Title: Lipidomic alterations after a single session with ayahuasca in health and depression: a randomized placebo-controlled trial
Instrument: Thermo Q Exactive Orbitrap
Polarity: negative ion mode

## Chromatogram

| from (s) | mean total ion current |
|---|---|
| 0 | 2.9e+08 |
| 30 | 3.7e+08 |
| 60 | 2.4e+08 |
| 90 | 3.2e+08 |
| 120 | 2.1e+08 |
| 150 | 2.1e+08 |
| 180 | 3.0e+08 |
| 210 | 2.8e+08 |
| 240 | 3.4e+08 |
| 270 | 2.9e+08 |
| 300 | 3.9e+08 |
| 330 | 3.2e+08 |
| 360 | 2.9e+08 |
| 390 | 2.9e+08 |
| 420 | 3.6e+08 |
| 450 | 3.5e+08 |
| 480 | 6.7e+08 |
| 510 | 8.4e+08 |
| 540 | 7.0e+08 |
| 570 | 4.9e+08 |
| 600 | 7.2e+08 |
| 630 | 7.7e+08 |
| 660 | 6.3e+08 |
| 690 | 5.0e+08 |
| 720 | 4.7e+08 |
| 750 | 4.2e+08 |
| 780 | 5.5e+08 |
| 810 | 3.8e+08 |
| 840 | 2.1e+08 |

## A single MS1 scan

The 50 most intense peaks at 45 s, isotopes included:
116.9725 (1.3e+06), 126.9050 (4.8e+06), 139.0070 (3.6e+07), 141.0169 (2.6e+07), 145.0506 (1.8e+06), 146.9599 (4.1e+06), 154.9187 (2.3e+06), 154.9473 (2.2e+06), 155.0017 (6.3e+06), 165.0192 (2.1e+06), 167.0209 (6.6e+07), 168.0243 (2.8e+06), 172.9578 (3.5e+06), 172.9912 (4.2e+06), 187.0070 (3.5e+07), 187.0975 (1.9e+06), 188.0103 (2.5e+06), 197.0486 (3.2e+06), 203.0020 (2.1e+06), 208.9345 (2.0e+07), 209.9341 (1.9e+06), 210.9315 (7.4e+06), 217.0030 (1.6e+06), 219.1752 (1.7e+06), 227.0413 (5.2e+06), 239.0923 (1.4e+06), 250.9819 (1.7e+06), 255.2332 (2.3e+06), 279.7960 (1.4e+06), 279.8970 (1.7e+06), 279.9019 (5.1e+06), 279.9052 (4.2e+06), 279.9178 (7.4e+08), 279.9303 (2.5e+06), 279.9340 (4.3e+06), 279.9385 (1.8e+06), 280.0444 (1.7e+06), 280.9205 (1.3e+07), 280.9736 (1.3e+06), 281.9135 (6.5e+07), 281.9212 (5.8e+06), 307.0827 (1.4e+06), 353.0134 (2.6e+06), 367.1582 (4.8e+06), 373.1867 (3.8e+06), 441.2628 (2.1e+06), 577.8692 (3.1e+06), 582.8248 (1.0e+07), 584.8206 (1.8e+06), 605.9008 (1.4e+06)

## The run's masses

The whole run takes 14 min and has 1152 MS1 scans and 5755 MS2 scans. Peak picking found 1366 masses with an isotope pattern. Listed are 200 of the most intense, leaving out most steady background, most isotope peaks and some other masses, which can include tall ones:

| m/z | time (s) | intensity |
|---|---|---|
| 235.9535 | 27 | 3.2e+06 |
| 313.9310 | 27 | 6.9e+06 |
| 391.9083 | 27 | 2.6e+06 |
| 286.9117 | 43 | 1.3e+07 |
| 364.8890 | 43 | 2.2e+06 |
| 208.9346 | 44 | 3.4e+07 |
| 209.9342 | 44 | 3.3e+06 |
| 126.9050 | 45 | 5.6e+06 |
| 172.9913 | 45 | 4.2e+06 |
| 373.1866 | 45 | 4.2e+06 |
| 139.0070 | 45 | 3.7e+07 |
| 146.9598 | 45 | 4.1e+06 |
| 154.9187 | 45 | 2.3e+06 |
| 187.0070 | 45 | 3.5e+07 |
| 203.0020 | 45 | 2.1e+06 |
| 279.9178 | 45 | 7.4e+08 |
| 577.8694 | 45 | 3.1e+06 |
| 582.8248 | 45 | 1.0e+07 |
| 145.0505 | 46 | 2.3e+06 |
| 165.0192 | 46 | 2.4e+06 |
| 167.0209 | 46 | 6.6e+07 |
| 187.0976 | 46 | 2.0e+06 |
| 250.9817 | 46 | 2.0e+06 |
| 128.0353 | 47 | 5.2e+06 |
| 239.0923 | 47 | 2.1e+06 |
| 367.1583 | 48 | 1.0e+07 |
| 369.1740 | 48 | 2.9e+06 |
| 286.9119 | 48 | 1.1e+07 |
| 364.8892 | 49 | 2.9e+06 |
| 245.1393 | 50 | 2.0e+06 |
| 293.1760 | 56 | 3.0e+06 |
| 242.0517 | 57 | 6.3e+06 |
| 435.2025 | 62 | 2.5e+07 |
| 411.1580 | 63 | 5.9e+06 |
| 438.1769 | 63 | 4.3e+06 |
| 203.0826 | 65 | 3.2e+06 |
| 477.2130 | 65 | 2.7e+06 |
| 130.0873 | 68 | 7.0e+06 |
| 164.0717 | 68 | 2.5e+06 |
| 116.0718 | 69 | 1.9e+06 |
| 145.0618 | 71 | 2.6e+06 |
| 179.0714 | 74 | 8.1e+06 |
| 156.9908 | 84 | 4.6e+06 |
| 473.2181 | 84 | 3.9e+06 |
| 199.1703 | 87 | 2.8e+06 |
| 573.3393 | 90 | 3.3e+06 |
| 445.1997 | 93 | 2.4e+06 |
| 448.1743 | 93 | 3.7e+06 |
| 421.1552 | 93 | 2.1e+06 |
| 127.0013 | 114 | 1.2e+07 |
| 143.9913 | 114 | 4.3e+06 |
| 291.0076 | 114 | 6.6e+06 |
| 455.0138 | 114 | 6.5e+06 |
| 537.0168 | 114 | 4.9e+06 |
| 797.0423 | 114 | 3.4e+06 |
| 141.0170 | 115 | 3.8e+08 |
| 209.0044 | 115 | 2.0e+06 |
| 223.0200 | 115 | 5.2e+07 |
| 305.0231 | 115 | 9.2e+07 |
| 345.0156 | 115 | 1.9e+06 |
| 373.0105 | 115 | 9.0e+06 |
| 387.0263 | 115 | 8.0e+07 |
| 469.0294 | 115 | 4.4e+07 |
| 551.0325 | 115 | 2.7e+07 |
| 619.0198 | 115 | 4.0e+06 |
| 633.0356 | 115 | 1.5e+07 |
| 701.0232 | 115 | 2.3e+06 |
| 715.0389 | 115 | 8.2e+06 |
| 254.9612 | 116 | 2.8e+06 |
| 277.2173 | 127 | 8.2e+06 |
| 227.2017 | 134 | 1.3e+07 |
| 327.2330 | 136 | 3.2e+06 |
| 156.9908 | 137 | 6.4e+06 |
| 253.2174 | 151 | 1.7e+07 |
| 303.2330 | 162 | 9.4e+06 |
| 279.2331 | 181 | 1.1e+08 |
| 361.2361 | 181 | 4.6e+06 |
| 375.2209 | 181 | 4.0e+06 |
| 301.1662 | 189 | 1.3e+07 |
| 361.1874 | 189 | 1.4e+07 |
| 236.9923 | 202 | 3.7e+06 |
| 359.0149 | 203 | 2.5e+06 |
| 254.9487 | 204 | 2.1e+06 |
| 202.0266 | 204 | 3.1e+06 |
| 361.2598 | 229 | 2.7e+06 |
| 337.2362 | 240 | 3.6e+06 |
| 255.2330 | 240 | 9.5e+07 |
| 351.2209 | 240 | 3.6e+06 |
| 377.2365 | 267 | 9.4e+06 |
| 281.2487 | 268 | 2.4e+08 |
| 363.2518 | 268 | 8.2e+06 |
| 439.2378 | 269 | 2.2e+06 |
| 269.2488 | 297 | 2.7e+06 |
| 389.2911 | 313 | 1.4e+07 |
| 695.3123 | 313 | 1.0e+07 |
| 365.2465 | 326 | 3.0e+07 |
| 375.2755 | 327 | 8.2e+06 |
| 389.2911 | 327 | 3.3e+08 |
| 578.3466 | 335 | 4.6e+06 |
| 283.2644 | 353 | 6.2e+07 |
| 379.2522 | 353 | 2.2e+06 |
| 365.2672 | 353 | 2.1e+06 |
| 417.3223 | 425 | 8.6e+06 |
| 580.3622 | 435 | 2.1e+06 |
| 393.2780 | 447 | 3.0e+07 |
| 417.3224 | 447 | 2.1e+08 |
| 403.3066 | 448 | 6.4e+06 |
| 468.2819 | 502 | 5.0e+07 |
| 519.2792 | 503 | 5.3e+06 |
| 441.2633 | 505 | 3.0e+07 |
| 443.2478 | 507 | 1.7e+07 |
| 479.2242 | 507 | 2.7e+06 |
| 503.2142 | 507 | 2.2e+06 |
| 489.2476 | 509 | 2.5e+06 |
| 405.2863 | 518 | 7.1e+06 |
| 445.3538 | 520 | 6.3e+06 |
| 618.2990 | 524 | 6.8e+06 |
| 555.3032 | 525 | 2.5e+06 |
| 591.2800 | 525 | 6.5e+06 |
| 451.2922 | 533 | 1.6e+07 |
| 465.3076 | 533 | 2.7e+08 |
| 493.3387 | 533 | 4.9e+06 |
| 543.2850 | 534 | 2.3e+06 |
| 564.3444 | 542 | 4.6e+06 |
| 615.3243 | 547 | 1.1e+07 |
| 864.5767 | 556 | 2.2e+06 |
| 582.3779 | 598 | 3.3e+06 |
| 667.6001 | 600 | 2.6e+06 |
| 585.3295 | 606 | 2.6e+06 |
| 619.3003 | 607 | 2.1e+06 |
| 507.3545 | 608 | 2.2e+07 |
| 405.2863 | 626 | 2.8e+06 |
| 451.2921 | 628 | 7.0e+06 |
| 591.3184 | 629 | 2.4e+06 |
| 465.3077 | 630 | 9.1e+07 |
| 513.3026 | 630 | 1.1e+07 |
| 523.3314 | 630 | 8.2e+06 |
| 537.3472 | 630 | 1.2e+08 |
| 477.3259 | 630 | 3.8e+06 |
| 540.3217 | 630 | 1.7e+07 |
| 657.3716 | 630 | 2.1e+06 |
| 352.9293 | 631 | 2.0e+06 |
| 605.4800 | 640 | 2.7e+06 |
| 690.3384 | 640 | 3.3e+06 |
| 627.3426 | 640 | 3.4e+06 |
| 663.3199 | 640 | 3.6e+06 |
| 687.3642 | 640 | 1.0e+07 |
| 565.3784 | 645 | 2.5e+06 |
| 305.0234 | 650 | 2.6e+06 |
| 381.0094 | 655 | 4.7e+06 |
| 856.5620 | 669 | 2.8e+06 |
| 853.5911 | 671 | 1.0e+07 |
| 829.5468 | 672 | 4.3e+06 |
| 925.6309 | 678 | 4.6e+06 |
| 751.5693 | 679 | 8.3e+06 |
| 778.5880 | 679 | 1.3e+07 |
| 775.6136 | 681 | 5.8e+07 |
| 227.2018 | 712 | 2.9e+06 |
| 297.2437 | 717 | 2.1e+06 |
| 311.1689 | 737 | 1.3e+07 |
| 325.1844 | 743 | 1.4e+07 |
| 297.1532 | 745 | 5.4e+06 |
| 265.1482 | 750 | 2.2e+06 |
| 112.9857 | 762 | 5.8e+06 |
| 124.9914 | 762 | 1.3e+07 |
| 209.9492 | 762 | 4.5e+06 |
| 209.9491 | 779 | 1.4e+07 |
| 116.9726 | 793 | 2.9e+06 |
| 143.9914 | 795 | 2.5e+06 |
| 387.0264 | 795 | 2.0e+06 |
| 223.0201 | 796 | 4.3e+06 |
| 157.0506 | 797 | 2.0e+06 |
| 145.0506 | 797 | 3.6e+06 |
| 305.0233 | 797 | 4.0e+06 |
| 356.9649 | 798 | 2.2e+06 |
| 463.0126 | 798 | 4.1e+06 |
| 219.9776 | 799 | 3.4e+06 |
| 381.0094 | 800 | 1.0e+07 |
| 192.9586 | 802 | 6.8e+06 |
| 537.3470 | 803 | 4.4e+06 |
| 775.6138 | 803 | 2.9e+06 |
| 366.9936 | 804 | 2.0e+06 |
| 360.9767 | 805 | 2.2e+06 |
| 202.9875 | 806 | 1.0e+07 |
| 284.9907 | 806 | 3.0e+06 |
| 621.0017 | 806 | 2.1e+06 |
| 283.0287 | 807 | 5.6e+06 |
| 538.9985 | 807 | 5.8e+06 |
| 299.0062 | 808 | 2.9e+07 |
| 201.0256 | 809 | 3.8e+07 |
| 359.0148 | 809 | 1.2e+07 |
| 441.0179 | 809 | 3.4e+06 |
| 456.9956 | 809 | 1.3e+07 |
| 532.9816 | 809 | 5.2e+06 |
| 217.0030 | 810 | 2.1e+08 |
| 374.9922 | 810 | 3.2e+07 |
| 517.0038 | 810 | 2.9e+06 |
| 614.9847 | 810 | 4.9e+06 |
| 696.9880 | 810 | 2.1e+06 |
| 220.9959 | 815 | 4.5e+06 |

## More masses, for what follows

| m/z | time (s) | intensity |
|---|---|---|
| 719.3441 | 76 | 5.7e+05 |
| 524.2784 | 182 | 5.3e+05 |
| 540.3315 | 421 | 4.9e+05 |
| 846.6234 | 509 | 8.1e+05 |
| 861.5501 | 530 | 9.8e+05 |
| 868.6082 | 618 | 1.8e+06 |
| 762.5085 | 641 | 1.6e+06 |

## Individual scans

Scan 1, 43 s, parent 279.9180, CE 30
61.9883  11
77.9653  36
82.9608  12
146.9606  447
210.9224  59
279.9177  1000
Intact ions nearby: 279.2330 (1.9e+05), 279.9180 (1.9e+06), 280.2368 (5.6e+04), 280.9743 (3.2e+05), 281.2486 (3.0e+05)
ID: C2HF6NO4S2, seen as [M-H]-. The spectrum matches 1,1,1-Trifluoro-N-((trifluoromethyl)sulfonyl)methanesulfonamide, O=S(=O)(NS(=O)(=O)C(F)(F)F)C(F)(F)F (MSI level 2).

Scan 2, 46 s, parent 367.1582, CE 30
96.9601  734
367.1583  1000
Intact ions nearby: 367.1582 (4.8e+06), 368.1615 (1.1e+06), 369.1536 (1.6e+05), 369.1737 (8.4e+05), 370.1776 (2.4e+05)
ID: [M-H]- of C19H28O5S; best candidate, uncertain: dehydroepiandrosterone sulfate, CC12CCC3C(CC=C4CC(OS(=O)(=O)O)CCC43C)C1CCC2=O. Confidence 0.66. Class: Steroids and steroid derivatives.
Candidates for C19H28O5S [M-H]-, with the chance of each:
dehydroepiandrosterone sulfate, CC12CCC3C(CC=C4CC(OS(=O)(=O)O)CCC43C)C1CCC2=O: 0.66
CC1CC2C(CC=C3CC(OS(=O)(=O)O)CCC32C)C2CCC(=O)C12: 0.06
not listed: 0.28

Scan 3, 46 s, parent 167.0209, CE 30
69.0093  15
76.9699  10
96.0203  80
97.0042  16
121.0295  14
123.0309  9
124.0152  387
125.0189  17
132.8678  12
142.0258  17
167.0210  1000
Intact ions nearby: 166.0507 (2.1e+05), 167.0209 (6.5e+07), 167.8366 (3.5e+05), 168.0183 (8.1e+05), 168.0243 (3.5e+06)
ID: Fragment formulas: 124.0152 C4H2N3O2-, 97.0042 C3HN2O2-, 96.0203 C3H2N3O-. C5H4N4O3, seen as [M-H]-. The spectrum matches Uric acid, O=c1[nH]c(=O)c2[nH]c(=O)[nH]c2[nH]1 (MSI level 2). Regioisomers cannot be ruled out by MS2. Compound class: Imidazopyrimidines.

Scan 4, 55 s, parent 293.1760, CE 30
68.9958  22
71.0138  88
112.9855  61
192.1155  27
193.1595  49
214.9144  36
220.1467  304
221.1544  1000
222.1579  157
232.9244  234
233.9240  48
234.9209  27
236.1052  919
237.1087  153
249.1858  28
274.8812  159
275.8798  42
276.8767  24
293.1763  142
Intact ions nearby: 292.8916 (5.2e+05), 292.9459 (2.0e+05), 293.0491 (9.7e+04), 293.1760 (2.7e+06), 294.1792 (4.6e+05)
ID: Tentatively CC(C)(C)C1=CC(O)(CCC(=O)O)C=C(C(C)(C)C)C1=O or a related isomer (C17H26O4, [M-H]-). Confidence 0.50.
Candidates for C17H26O4 [M-H]-, with the chance of each:
CC(C)(C)C1=CC(O)(CCC(=O)O)C=C(C(C)(C)C)C1=O: 0.48
2-(3,5-ditert-butyl-4-hydroxyphenoxy)propanoic acid, CC(Oc1cc(C(C)(C)C)c(O)c(C(C)(C)C)c1)C(=O)O: 0.10
not listed: 0.42

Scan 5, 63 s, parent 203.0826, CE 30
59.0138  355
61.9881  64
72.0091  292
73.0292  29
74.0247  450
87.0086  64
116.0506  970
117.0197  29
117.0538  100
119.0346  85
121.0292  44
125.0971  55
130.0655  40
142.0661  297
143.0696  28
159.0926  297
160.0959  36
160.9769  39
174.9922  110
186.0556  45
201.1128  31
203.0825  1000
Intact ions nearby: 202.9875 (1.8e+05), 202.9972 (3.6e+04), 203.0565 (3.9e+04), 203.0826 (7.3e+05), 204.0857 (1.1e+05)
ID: Assigned ions: 159.0926 C10H11N2-, 142.0661 C10H8N-, 116.0506 C8H6N-, 74.0247 C2H4NO2-. Level 3: C11H12N2O2 | [M-H]- | Tryptophan or isomer | NC(Cc1c[nH]c2ccccc12)C(=O)O

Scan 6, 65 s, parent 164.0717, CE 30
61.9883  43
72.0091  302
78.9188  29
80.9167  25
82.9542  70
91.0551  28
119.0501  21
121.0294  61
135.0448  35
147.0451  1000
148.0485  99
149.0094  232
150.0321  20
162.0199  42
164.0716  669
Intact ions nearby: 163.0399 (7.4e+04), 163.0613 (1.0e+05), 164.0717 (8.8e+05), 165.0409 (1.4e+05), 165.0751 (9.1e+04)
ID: Losses from the precursor: NH3 to 147.0451. Likely Phenylalanine, NC(Cc1ccccc1)C(=O)O (C9H11NO2, [M-H]-). Confidence 0.88. Class: Carboxylic acids and derivatives.
Candidates for C9H11NO2 [M-H]-, with the chance of each:
Phenylalanine, NC(Cc1ccccc1)C(=O)O: 0.88
not listed: 0.12

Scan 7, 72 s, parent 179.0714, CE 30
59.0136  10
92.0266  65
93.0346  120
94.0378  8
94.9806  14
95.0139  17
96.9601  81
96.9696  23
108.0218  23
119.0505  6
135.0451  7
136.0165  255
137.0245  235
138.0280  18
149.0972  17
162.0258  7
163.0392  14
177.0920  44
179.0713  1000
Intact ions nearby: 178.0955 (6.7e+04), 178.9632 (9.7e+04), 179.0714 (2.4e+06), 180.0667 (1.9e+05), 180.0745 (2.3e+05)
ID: The precursor loses C3H6 (propene) to 137.0245. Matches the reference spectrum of Propylparaben. Formula C10H12O3, ion [M-H]-, structure CCCOC(=O)c1ccc(O)cc1. Ambiguous: Ethyl 2-methoxybenzoate (CCOC(=O)c1ccccc1OC) fits too.

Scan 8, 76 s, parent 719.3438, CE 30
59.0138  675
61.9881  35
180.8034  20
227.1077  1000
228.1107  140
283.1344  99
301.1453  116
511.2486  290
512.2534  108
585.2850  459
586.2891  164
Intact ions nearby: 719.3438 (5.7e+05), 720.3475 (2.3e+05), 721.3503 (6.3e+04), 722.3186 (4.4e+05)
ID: [M+CH3COO]- of C39H48O9; best candidate, uncertain: CC(C)(c1ccc(OCC(O)CO)cc1)c1ccc(OCC(O)COc2ccc(C(C)(C)c3ccc(OCC(O)CO)cc3)cc2)cc1. Confidence 0.56.
Candidates for C39H48O9 [M+CH3COO]-, with the chance of each:
CC(C)(c1ccc(OCC(O)CO)cc1)c1ccc(OCC(O)COc2ccc(C(C)(C)c3ccc(OCC(O)CO)cc3)cc2)cc1: 0.56
not listed: 0.44

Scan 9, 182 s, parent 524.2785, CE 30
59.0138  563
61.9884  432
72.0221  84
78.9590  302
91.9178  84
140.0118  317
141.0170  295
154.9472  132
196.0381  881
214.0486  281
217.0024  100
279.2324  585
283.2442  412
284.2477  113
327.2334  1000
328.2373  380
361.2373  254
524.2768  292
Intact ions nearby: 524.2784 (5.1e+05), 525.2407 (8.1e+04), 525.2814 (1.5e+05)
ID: Assigned product ions: 327.2334 C22H31O2-, 279.2324 C18H31O2-, 196.0381 C5H11NO5P-, 140.0118 C2H7NO4P-, 78.9590 O3P-, 59.0138 C2H3O2-. [M-H]- of LPE 22:6, C27H44NO7P (rule-based lipid annotation). The chain is known only by its carbons and double bonds.

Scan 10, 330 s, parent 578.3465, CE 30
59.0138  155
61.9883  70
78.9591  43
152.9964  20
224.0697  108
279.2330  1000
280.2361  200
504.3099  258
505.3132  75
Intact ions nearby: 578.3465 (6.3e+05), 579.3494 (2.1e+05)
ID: Peaks explained: 504.3099 C25H47NO7P-, 279.2330 C18H31O2-. Likely the lipid LPC 18:2 (C26H50NO7P, [M+CH3COO]-). Confidence 0.87.

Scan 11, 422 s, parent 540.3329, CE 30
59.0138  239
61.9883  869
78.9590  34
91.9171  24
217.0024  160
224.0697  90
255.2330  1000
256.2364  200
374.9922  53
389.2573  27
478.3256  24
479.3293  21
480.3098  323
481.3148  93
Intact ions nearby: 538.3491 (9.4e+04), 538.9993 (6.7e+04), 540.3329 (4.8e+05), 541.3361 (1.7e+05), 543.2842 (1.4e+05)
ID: Fragment formulas: 480.3098 C23H47NO7P-, 255.2330 C16H31O2-, 224.0697 C7H15NO5P-, 59.0138 C2H3O2-. Fragments are those of a lysophosphatidylcholine. Mass fits LPC 16:0, C24H50NO7P, as [M+HCOO]-.

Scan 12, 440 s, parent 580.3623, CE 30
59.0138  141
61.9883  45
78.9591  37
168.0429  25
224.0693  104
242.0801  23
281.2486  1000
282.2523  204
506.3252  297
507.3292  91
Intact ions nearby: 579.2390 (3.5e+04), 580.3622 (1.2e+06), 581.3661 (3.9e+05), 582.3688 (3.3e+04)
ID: Fragments: 506.3252 C25H49NO7P-, 281.2486 C18H33O2-, 224.0693 C7H15NO5P-, 59.0138 C2H3O2-. A weak lead: LPC 18:1, C26H52NO7P, [M+CH3COO]-. Confidence 0.58.

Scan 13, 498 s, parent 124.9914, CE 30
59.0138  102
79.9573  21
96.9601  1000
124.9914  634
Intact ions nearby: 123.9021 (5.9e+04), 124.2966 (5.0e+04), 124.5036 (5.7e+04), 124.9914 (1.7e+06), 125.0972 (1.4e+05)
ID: Losses from the precursor: C2H4 to 96.9601. Peaks explained: 96.9601 HO4S-, 59.0138 C2H3O2-. Likely Ethyl sulfate, CCOS(=O)(=O)O (C2H6O4S, [M-H]-). Confidence 0.88. Class: Organic sulfuric acids and derivatives.
Candidates for C2H6O4S [M-H]-, with the chance of each:
Ethyl sulfate, CCOS(=O)(=O)O: 0.88
not listed: 0.12

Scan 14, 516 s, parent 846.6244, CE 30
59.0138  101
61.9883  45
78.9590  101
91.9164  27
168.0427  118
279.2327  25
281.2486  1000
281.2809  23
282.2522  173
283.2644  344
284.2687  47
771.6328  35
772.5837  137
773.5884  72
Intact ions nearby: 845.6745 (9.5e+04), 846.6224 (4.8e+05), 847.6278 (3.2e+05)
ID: phosphatidylcholine; PC 18:0_18:1; C44H86NO8P; [M+CH3COO]-. Chain lengths come from the fragments; sn-positions and double-bond positions are open.

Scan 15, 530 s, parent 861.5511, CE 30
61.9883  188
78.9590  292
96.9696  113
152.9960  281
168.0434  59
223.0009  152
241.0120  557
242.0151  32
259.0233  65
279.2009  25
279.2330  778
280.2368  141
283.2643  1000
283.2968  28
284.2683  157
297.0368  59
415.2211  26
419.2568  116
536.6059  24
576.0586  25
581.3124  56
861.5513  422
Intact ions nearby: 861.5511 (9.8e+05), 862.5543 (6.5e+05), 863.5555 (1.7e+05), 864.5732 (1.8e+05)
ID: Assigned product ions: 283.2643 C18H35O2-, 279.2330 C18H31O2-, 241.0120 C6H10O8P-. phosphatidylinositol; PI 18:0_18:2; C45H83O13P; [M-H]-.

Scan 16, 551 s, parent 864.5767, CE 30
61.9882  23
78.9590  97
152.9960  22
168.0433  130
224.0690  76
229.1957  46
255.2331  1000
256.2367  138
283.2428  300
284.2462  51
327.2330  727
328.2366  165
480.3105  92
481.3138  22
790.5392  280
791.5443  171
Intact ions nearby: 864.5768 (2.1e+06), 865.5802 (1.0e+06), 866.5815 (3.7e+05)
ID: Assigned ions: 790.5392 C45H77NO8P-, 327.2330 C22H31O2-, 283.2428 C21H31-, 255.2331 C16H31O2-. PC 16:0_22:6, C46H80NO8P, [M+CH3COO]-; phosphatidylcholine by its class-specific fragments.

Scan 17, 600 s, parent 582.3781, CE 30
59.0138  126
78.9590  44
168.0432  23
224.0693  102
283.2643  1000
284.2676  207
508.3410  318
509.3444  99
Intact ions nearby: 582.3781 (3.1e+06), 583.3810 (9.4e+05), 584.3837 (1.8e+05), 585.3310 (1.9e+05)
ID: Fragment formulas: 508.3410 C25H51NO7P-, 283.2643 C18H35O2-, 224.0693 C7H15NO5P-. C26H54NO7P, seen as [M+CH3COO]-: LPC 18:0.

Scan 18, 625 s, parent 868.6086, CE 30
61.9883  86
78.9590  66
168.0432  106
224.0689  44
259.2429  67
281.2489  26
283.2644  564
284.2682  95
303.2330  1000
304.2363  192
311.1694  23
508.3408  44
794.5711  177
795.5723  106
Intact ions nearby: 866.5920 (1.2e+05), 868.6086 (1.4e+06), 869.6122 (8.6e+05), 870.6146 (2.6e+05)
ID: Assigned ions: 794.5711 C45H81NO8P-, 303.2330 C20H31O2-, 283.2644 C18H35O2-, 259.2429 C19H31-, 168.0432 C4H11NO4P-, 78.9590 O3P-. phosphatidylcholine; PC 18:0_20:4; C46H84NO8P; [M+CH3COO]-.

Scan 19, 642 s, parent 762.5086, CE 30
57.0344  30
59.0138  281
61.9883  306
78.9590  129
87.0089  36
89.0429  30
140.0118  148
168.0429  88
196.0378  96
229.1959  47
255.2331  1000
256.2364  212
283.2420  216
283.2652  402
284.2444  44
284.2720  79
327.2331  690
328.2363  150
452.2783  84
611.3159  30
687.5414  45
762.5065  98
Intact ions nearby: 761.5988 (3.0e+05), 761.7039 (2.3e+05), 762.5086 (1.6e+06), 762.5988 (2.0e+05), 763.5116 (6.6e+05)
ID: Peaks explained: 327.2331 C22H31O2-, 255.2331 C16H31O2-. Fragments are those of a phosphatidylethanolamine. Mass fits PE 16:0_22:6, C43H74NO8P, as [M-H]-. Double-bond positions are not determined.

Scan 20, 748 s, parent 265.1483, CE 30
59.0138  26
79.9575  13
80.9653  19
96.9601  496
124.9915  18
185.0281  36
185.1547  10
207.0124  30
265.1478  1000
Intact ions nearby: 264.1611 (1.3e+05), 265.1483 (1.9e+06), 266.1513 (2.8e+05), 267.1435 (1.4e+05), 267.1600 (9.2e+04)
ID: Assigned product ions: 96.9601 HO4S-, 59.0138 C2H3O2-. Tentatively Dodecyl sulfate, CCCCCCCCCCCCOS(=O)(=O)O or a related isomer (C12H26O4S, [M-H]-). Confidence 0.65. Class: Organic sulfuric acids and derivatives.

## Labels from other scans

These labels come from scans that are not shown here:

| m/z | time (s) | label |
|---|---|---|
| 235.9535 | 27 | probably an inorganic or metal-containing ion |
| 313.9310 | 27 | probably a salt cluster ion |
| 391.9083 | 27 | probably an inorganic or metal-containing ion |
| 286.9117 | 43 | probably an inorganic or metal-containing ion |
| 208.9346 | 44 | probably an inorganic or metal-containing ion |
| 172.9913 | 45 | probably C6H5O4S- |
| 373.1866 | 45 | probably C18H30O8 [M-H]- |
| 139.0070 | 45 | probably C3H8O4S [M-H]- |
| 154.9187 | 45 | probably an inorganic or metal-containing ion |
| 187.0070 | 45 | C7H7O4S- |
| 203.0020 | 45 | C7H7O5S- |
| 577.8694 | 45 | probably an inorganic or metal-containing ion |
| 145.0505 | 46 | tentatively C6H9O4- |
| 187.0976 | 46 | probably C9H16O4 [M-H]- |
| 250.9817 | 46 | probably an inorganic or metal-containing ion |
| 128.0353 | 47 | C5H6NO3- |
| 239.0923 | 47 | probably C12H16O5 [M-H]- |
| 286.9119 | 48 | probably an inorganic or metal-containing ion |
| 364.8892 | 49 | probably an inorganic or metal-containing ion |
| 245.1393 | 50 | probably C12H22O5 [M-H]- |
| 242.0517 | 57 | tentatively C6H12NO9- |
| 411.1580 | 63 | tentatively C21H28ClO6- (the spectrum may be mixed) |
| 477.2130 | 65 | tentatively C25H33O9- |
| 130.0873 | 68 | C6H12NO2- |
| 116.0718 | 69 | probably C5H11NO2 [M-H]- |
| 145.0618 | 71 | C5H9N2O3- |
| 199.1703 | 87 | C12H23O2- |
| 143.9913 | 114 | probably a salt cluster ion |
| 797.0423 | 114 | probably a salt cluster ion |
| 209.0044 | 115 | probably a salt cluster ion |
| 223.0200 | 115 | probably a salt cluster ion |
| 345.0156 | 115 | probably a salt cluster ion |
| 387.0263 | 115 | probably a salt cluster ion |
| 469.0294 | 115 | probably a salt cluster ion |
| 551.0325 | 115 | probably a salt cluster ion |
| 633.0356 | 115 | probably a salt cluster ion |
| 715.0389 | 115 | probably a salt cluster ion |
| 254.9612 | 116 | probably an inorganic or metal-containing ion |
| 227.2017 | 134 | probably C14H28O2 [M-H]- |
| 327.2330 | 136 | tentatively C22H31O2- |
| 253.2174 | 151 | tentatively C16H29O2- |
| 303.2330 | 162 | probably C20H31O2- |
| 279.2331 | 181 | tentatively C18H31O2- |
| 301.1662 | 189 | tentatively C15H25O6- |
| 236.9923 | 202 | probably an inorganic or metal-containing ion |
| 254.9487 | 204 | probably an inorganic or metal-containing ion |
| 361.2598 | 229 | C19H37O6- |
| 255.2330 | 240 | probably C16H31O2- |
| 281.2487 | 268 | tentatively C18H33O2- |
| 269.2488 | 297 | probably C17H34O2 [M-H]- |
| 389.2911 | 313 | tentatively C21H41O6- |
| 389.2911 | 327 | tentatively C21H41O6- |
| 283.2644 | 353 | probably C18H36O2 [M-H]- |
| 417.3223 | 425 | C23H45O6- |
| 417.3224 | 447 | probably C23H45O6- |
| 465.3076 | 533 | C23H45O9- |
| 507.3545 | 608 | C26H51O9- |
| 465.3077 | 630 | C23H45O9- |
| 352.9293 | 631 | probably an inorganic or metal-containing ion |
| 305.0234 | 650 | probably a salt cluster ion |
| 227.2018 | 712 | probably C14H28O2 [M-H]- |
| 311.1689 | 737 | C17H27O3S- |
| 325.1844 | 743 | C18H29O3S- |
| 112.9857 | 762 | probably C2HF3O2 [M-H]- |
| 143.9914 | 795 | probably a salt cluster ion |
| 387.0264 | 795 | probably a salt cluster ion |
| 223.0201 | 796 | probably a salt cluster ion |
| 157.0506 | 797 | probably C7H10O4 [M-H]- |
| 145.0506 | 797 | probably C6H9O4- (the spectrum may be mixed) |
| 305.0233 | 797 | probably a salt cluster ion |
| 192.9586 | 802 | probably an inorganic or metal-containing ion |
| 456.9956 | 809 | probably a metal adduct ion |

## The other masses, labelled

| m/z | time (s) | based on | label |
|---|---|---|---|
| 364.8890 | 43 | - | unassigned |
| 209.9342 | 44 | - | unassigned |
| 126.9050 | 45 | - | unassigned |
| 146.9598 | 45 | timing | probably an in-source fragment of the molecule that gives 279.9178 (C2HF6NO4S2), usually a lab contaminant |
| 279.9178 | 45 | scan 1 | putatively 1,1,1-Trifluoro-N-((trifluoromethyl)sulfonyl)methanesulfonamide, C2HF6NO4S2 [M-H]-, usually a lab contaminant |
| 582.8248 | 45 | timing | probably [2M+Na-2H]- of the molecule that gives 279.9178 (C2HF6NO4S2), usually a lab contaminant |
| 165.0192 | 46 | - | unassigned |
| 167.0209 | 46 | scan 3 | putatively Uric acid, C5H4N4O3 [M-H]- |
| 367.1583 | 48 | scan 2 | tentatively dehydroepiandrosterone sulfate, C19H28O5S [M-H]- |
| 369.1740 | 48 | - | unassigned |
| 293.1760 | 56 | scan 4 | tentatively CC(C)(C)C1=CC(O)(CCC(=O)O)C=C(C(C)(C)C)C1=O or an isomer, C17H26O4 [M-H]-, usually a lab contaminant |
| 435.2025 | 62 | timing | probably [M+CH3COO]- of the molecule that gives 411.1580 (tentatively C21H28O6) |
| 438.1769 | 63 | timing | probably [M+NO3]- of the molecule that gives 411.1580 (tentatively C21H28O6) |
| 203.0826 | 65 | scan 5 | tentatively Tryptophan or an isomer, C11H12N2O2 [M-H]- |
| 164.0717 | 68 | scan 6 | likely Phenylalanine, C9H11NO2 [M-H]- |
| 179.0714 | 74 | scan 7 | putatively Propylparaben or an isomer, C10H12O3 [M-H]- |
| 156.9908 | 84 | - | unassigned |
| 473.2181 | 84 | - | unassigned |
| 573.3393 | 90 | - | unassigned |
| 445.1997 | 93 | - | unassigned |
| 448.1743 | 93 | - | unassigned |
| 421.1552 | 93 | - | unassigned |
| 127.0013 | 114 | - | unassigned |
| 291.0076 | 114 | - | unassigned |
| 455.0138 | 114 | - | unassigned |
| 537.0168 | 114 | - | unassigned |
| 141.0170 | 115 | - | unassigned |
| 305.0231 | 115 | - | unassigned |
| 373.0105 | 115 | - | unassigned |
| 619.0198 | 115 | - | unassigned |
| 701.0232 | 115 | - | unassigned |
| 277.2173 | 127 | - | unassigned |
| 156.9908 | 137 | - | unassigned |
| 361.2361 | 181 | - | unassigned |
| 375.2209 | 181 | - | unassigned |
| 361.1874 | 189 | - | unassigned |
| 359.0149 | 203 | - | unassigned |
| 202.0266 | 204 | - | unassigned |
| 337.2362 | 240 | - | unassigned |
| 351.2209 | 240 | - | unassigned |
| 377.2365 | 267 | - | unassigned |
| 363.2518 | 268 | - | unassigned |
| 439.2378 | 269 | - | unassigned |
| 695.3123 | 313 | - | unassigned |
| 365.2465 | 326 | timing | probably [M+Cl]- of the molecule that gives 389.2911 (tentatively C19H38O4) |
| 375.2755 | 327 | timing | probably [M+HCOO]- of the molecule that gives 389.2911 (tentatively C19H38O4) |
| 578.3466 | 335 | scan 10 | likely LPC 18:2, C26H50NO7P [M+CH3COO]- |
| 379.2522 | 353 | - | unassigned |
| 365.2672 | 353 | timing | probably [M-H+CH3COONa]- of the molecule that gives 283.2644 (C18H36O2) |
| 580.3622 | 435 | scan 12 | tentatively LPC 18:1, C26H52NO7P [M+CH3COO]- |
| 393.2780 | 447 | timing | probably [M+Cl]- of the molecule that gives 417.3224 (C21H42O4) |
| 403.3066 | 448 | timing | probably [M+HCOO]- of the molecule that gives 417.3224 (C21H42O4) |
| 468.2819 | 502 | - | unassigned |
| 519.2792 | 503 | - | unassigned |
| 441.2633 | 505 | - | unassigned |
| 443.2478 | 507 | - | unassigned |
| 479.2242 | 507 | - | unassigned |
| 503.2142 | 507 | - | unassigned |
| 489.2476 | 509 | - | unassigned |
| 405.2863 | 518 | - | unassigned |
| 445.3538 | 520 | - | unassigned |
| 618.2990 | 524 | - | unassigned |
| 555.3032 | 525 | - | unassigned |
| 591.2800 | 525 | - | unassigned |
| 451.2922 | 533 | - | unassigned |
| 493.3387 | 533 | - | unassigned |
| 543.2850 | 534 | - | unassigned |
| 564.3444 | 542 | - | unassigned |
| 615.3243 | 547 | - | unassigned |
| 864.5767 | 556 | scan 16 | PC 16:0_22:6, C46H80NO8P [M+CH3COO]- |
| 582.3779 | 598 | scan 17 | putatively LPC 18:0, C26H54NO7P [M+CH3COO]- |
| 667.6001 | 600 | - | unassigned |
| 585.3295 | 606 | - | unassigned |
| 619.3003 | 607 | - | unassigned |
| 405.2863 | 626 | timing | probably [M-H]- of the molecule that gives 465.3077 (C21H42O7) |
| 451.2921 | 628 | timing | probably [M+HCOO]- of the molecule that gives 465.3077 (C21H42O7) |
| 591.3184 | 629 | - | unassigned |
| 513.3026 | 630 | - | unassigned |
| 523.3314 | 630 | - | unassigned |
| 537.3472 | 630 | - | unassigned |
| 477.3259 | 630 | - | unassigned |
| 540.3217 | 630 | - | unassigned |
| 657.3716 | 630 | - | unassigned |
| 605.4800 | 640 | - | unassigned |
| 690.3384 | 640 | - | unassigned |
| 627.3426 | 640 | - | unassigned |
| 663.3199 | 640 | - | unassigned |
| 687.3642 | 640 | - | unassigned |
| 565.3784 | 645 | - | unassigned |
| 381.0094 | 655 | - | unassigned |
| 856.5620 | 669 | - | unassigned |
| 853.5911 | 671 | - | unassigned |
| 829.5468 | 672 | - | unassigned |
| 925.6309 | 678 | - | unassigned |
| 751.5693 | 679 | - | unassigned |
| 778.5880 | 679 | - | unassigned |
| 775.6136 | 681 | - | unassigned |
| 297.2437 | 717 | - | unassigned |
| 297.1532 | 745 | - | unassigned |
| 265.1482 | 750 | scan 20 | tentatively Dodecyl sulfate or an isomer, C12H26O4S [M-H]-, usually a lab contaminant |
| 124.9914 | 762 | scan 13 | likely Ethyl sulfate, C2H6O4S [M-H]- |
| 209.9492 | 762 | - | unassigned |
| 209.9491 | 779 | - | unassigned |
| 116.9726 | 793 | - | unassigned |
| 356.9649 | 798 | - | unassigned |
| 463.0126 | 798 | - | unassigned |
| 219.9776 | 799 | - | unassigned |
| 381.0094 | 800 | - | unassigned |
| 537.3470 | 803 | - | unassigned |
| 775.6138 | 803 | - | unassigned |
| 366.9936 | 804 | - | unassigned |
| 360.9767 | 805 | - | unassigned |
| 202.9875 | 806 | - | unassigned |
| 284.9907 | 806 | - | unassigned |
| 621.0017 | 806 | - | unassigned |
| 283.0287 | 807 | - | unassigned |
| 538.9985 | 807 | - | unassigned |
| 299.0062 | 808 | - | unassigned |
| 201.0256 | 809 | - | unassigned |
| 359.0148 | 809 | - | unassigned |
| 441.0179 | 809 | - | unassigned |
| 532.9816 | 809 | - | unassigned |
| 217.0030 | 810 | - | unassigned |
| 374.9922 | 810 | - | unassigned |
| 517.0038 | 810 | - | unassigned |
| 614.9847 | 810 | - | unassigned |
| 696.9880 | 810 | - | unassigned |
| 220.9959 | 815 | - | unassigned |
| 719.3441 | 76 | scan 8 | tentatively CC(C)(c1ccc(OCC(O)CO)cc1)c1ccc(OCC(O)COc2ccc(C(C)(C)c3ccc(OCC(O)CO)cc3)cc2)cc1, C39H48O9 [M+CH3COO]-, usually a lab contaminant |
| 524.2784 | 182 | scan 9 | LPE 22:6, C27H44NO7P [M-H]- |
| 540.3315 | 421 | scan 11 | LPC 16:0, C24H50NO7P [M+HCOO]- |
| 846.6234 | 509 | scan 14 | PC 18:0_18:1, C44H86NO8P [M+CH3COO]- |
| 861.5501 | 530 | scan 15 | PI 18:0_18:2, C45H83O13P [M-H]- |
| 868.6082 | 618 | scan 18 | PC 18:0_20:4, C46H84NO8P [M+CH3COO]- |
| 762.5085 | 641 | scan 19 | PE 16:0_22:6, C43H74NO8P [M-H]- |

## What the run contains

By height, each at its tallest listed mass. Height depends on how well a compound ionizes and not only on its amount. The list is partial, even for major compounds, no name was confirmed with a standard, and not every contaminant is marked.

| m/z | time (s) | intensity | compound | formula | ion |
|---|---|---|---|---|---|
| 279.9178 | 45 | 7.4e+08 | putatively 1,1,1-Trifluoro-N-((trifluoromethyl)sulfonyl)methanesulfonamide, usually a lab contaminant | C2HF6NO4S2 | [M-H]- |
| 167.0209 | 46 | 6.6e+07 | putatively Uric acid | C5H4N4O3 | [M-H]- |
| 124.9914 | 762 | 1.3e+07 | likely Ethyl sulfate | C2H6O4S | [M-H]- |
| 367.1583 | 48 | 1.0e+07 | tentatively dehydroepiandrosterone sulfate | C19H28O5S | [M-H]- |
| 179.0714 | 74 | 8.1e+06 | putatively Propylparaben or an isomer | C10H12O3 | [M-H]- |
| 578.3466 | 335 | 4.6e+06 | likely LPC 18:2 | C26H50NO7P | [M+CH3COO]- |
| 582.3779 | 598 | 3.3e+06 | putatively LPC 18:0 | C26H54NO7P | [M+CH3COO]- |
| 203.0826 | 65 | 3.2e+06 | tentatively Tryptophan or an isomer | C11H12N2O2 | [M-H]- |
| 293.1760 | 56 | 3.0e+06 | tentatively CC(C)(C)C1=CC(O)(CCC(=O)O)C=C(C(C)(C)C)C1=O or an isomer, usually a lab contaminant | C17H26O4 | [M-H]- |
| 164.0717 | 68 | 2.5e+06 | likely Phenylalanine | C9H11NO2 | [M-H]- |
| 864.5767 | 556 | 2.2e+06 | PC 16:0_22:6 | C46H80NO8P | [M+CH3COO]- |
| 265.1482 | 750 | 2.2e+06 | tentatively Dodecyl sulfate or an isomer, usually a lab contaminant | C12H26O4S | [M-H]- |
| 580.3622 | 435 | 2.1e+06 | tentatively LPC 18:1 | C26H52NO7P | [M+CH3COO]- |
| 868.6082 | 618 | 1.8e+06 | PC 18:0_20:4 | C46H84NO8P | [M+CH3COO]- |
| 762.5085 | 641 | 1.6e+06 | PE 16:0_22:6 | C43H74NO8P | [M-H]- |
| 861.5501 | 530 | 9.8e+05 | PI 18:0_18:2 | C45H83O13P | [M-H]- |
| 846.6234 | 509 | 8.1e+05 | PC 18:0_18:1 | C44H86NO8P | [M+CH3COO]- |
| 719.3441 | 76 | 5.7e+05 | tentatively CC(C)(c1ccc(OCC(O)CO)cc1)c1ccc(OCC(O)COc2ccc(C(C)(C)c3ccc(OCC(O)CO)cc3)cc2)cc1, usually a lab contaminant | C39H48O9 | [M+CH3COO]- |
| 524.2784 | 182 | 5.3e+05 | LPE 22:6 | C27H44NO7P | [M-H]- |
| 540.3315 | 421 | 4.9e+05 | LPC 16:0 | C24H50NO7P | [M+HCOO]- |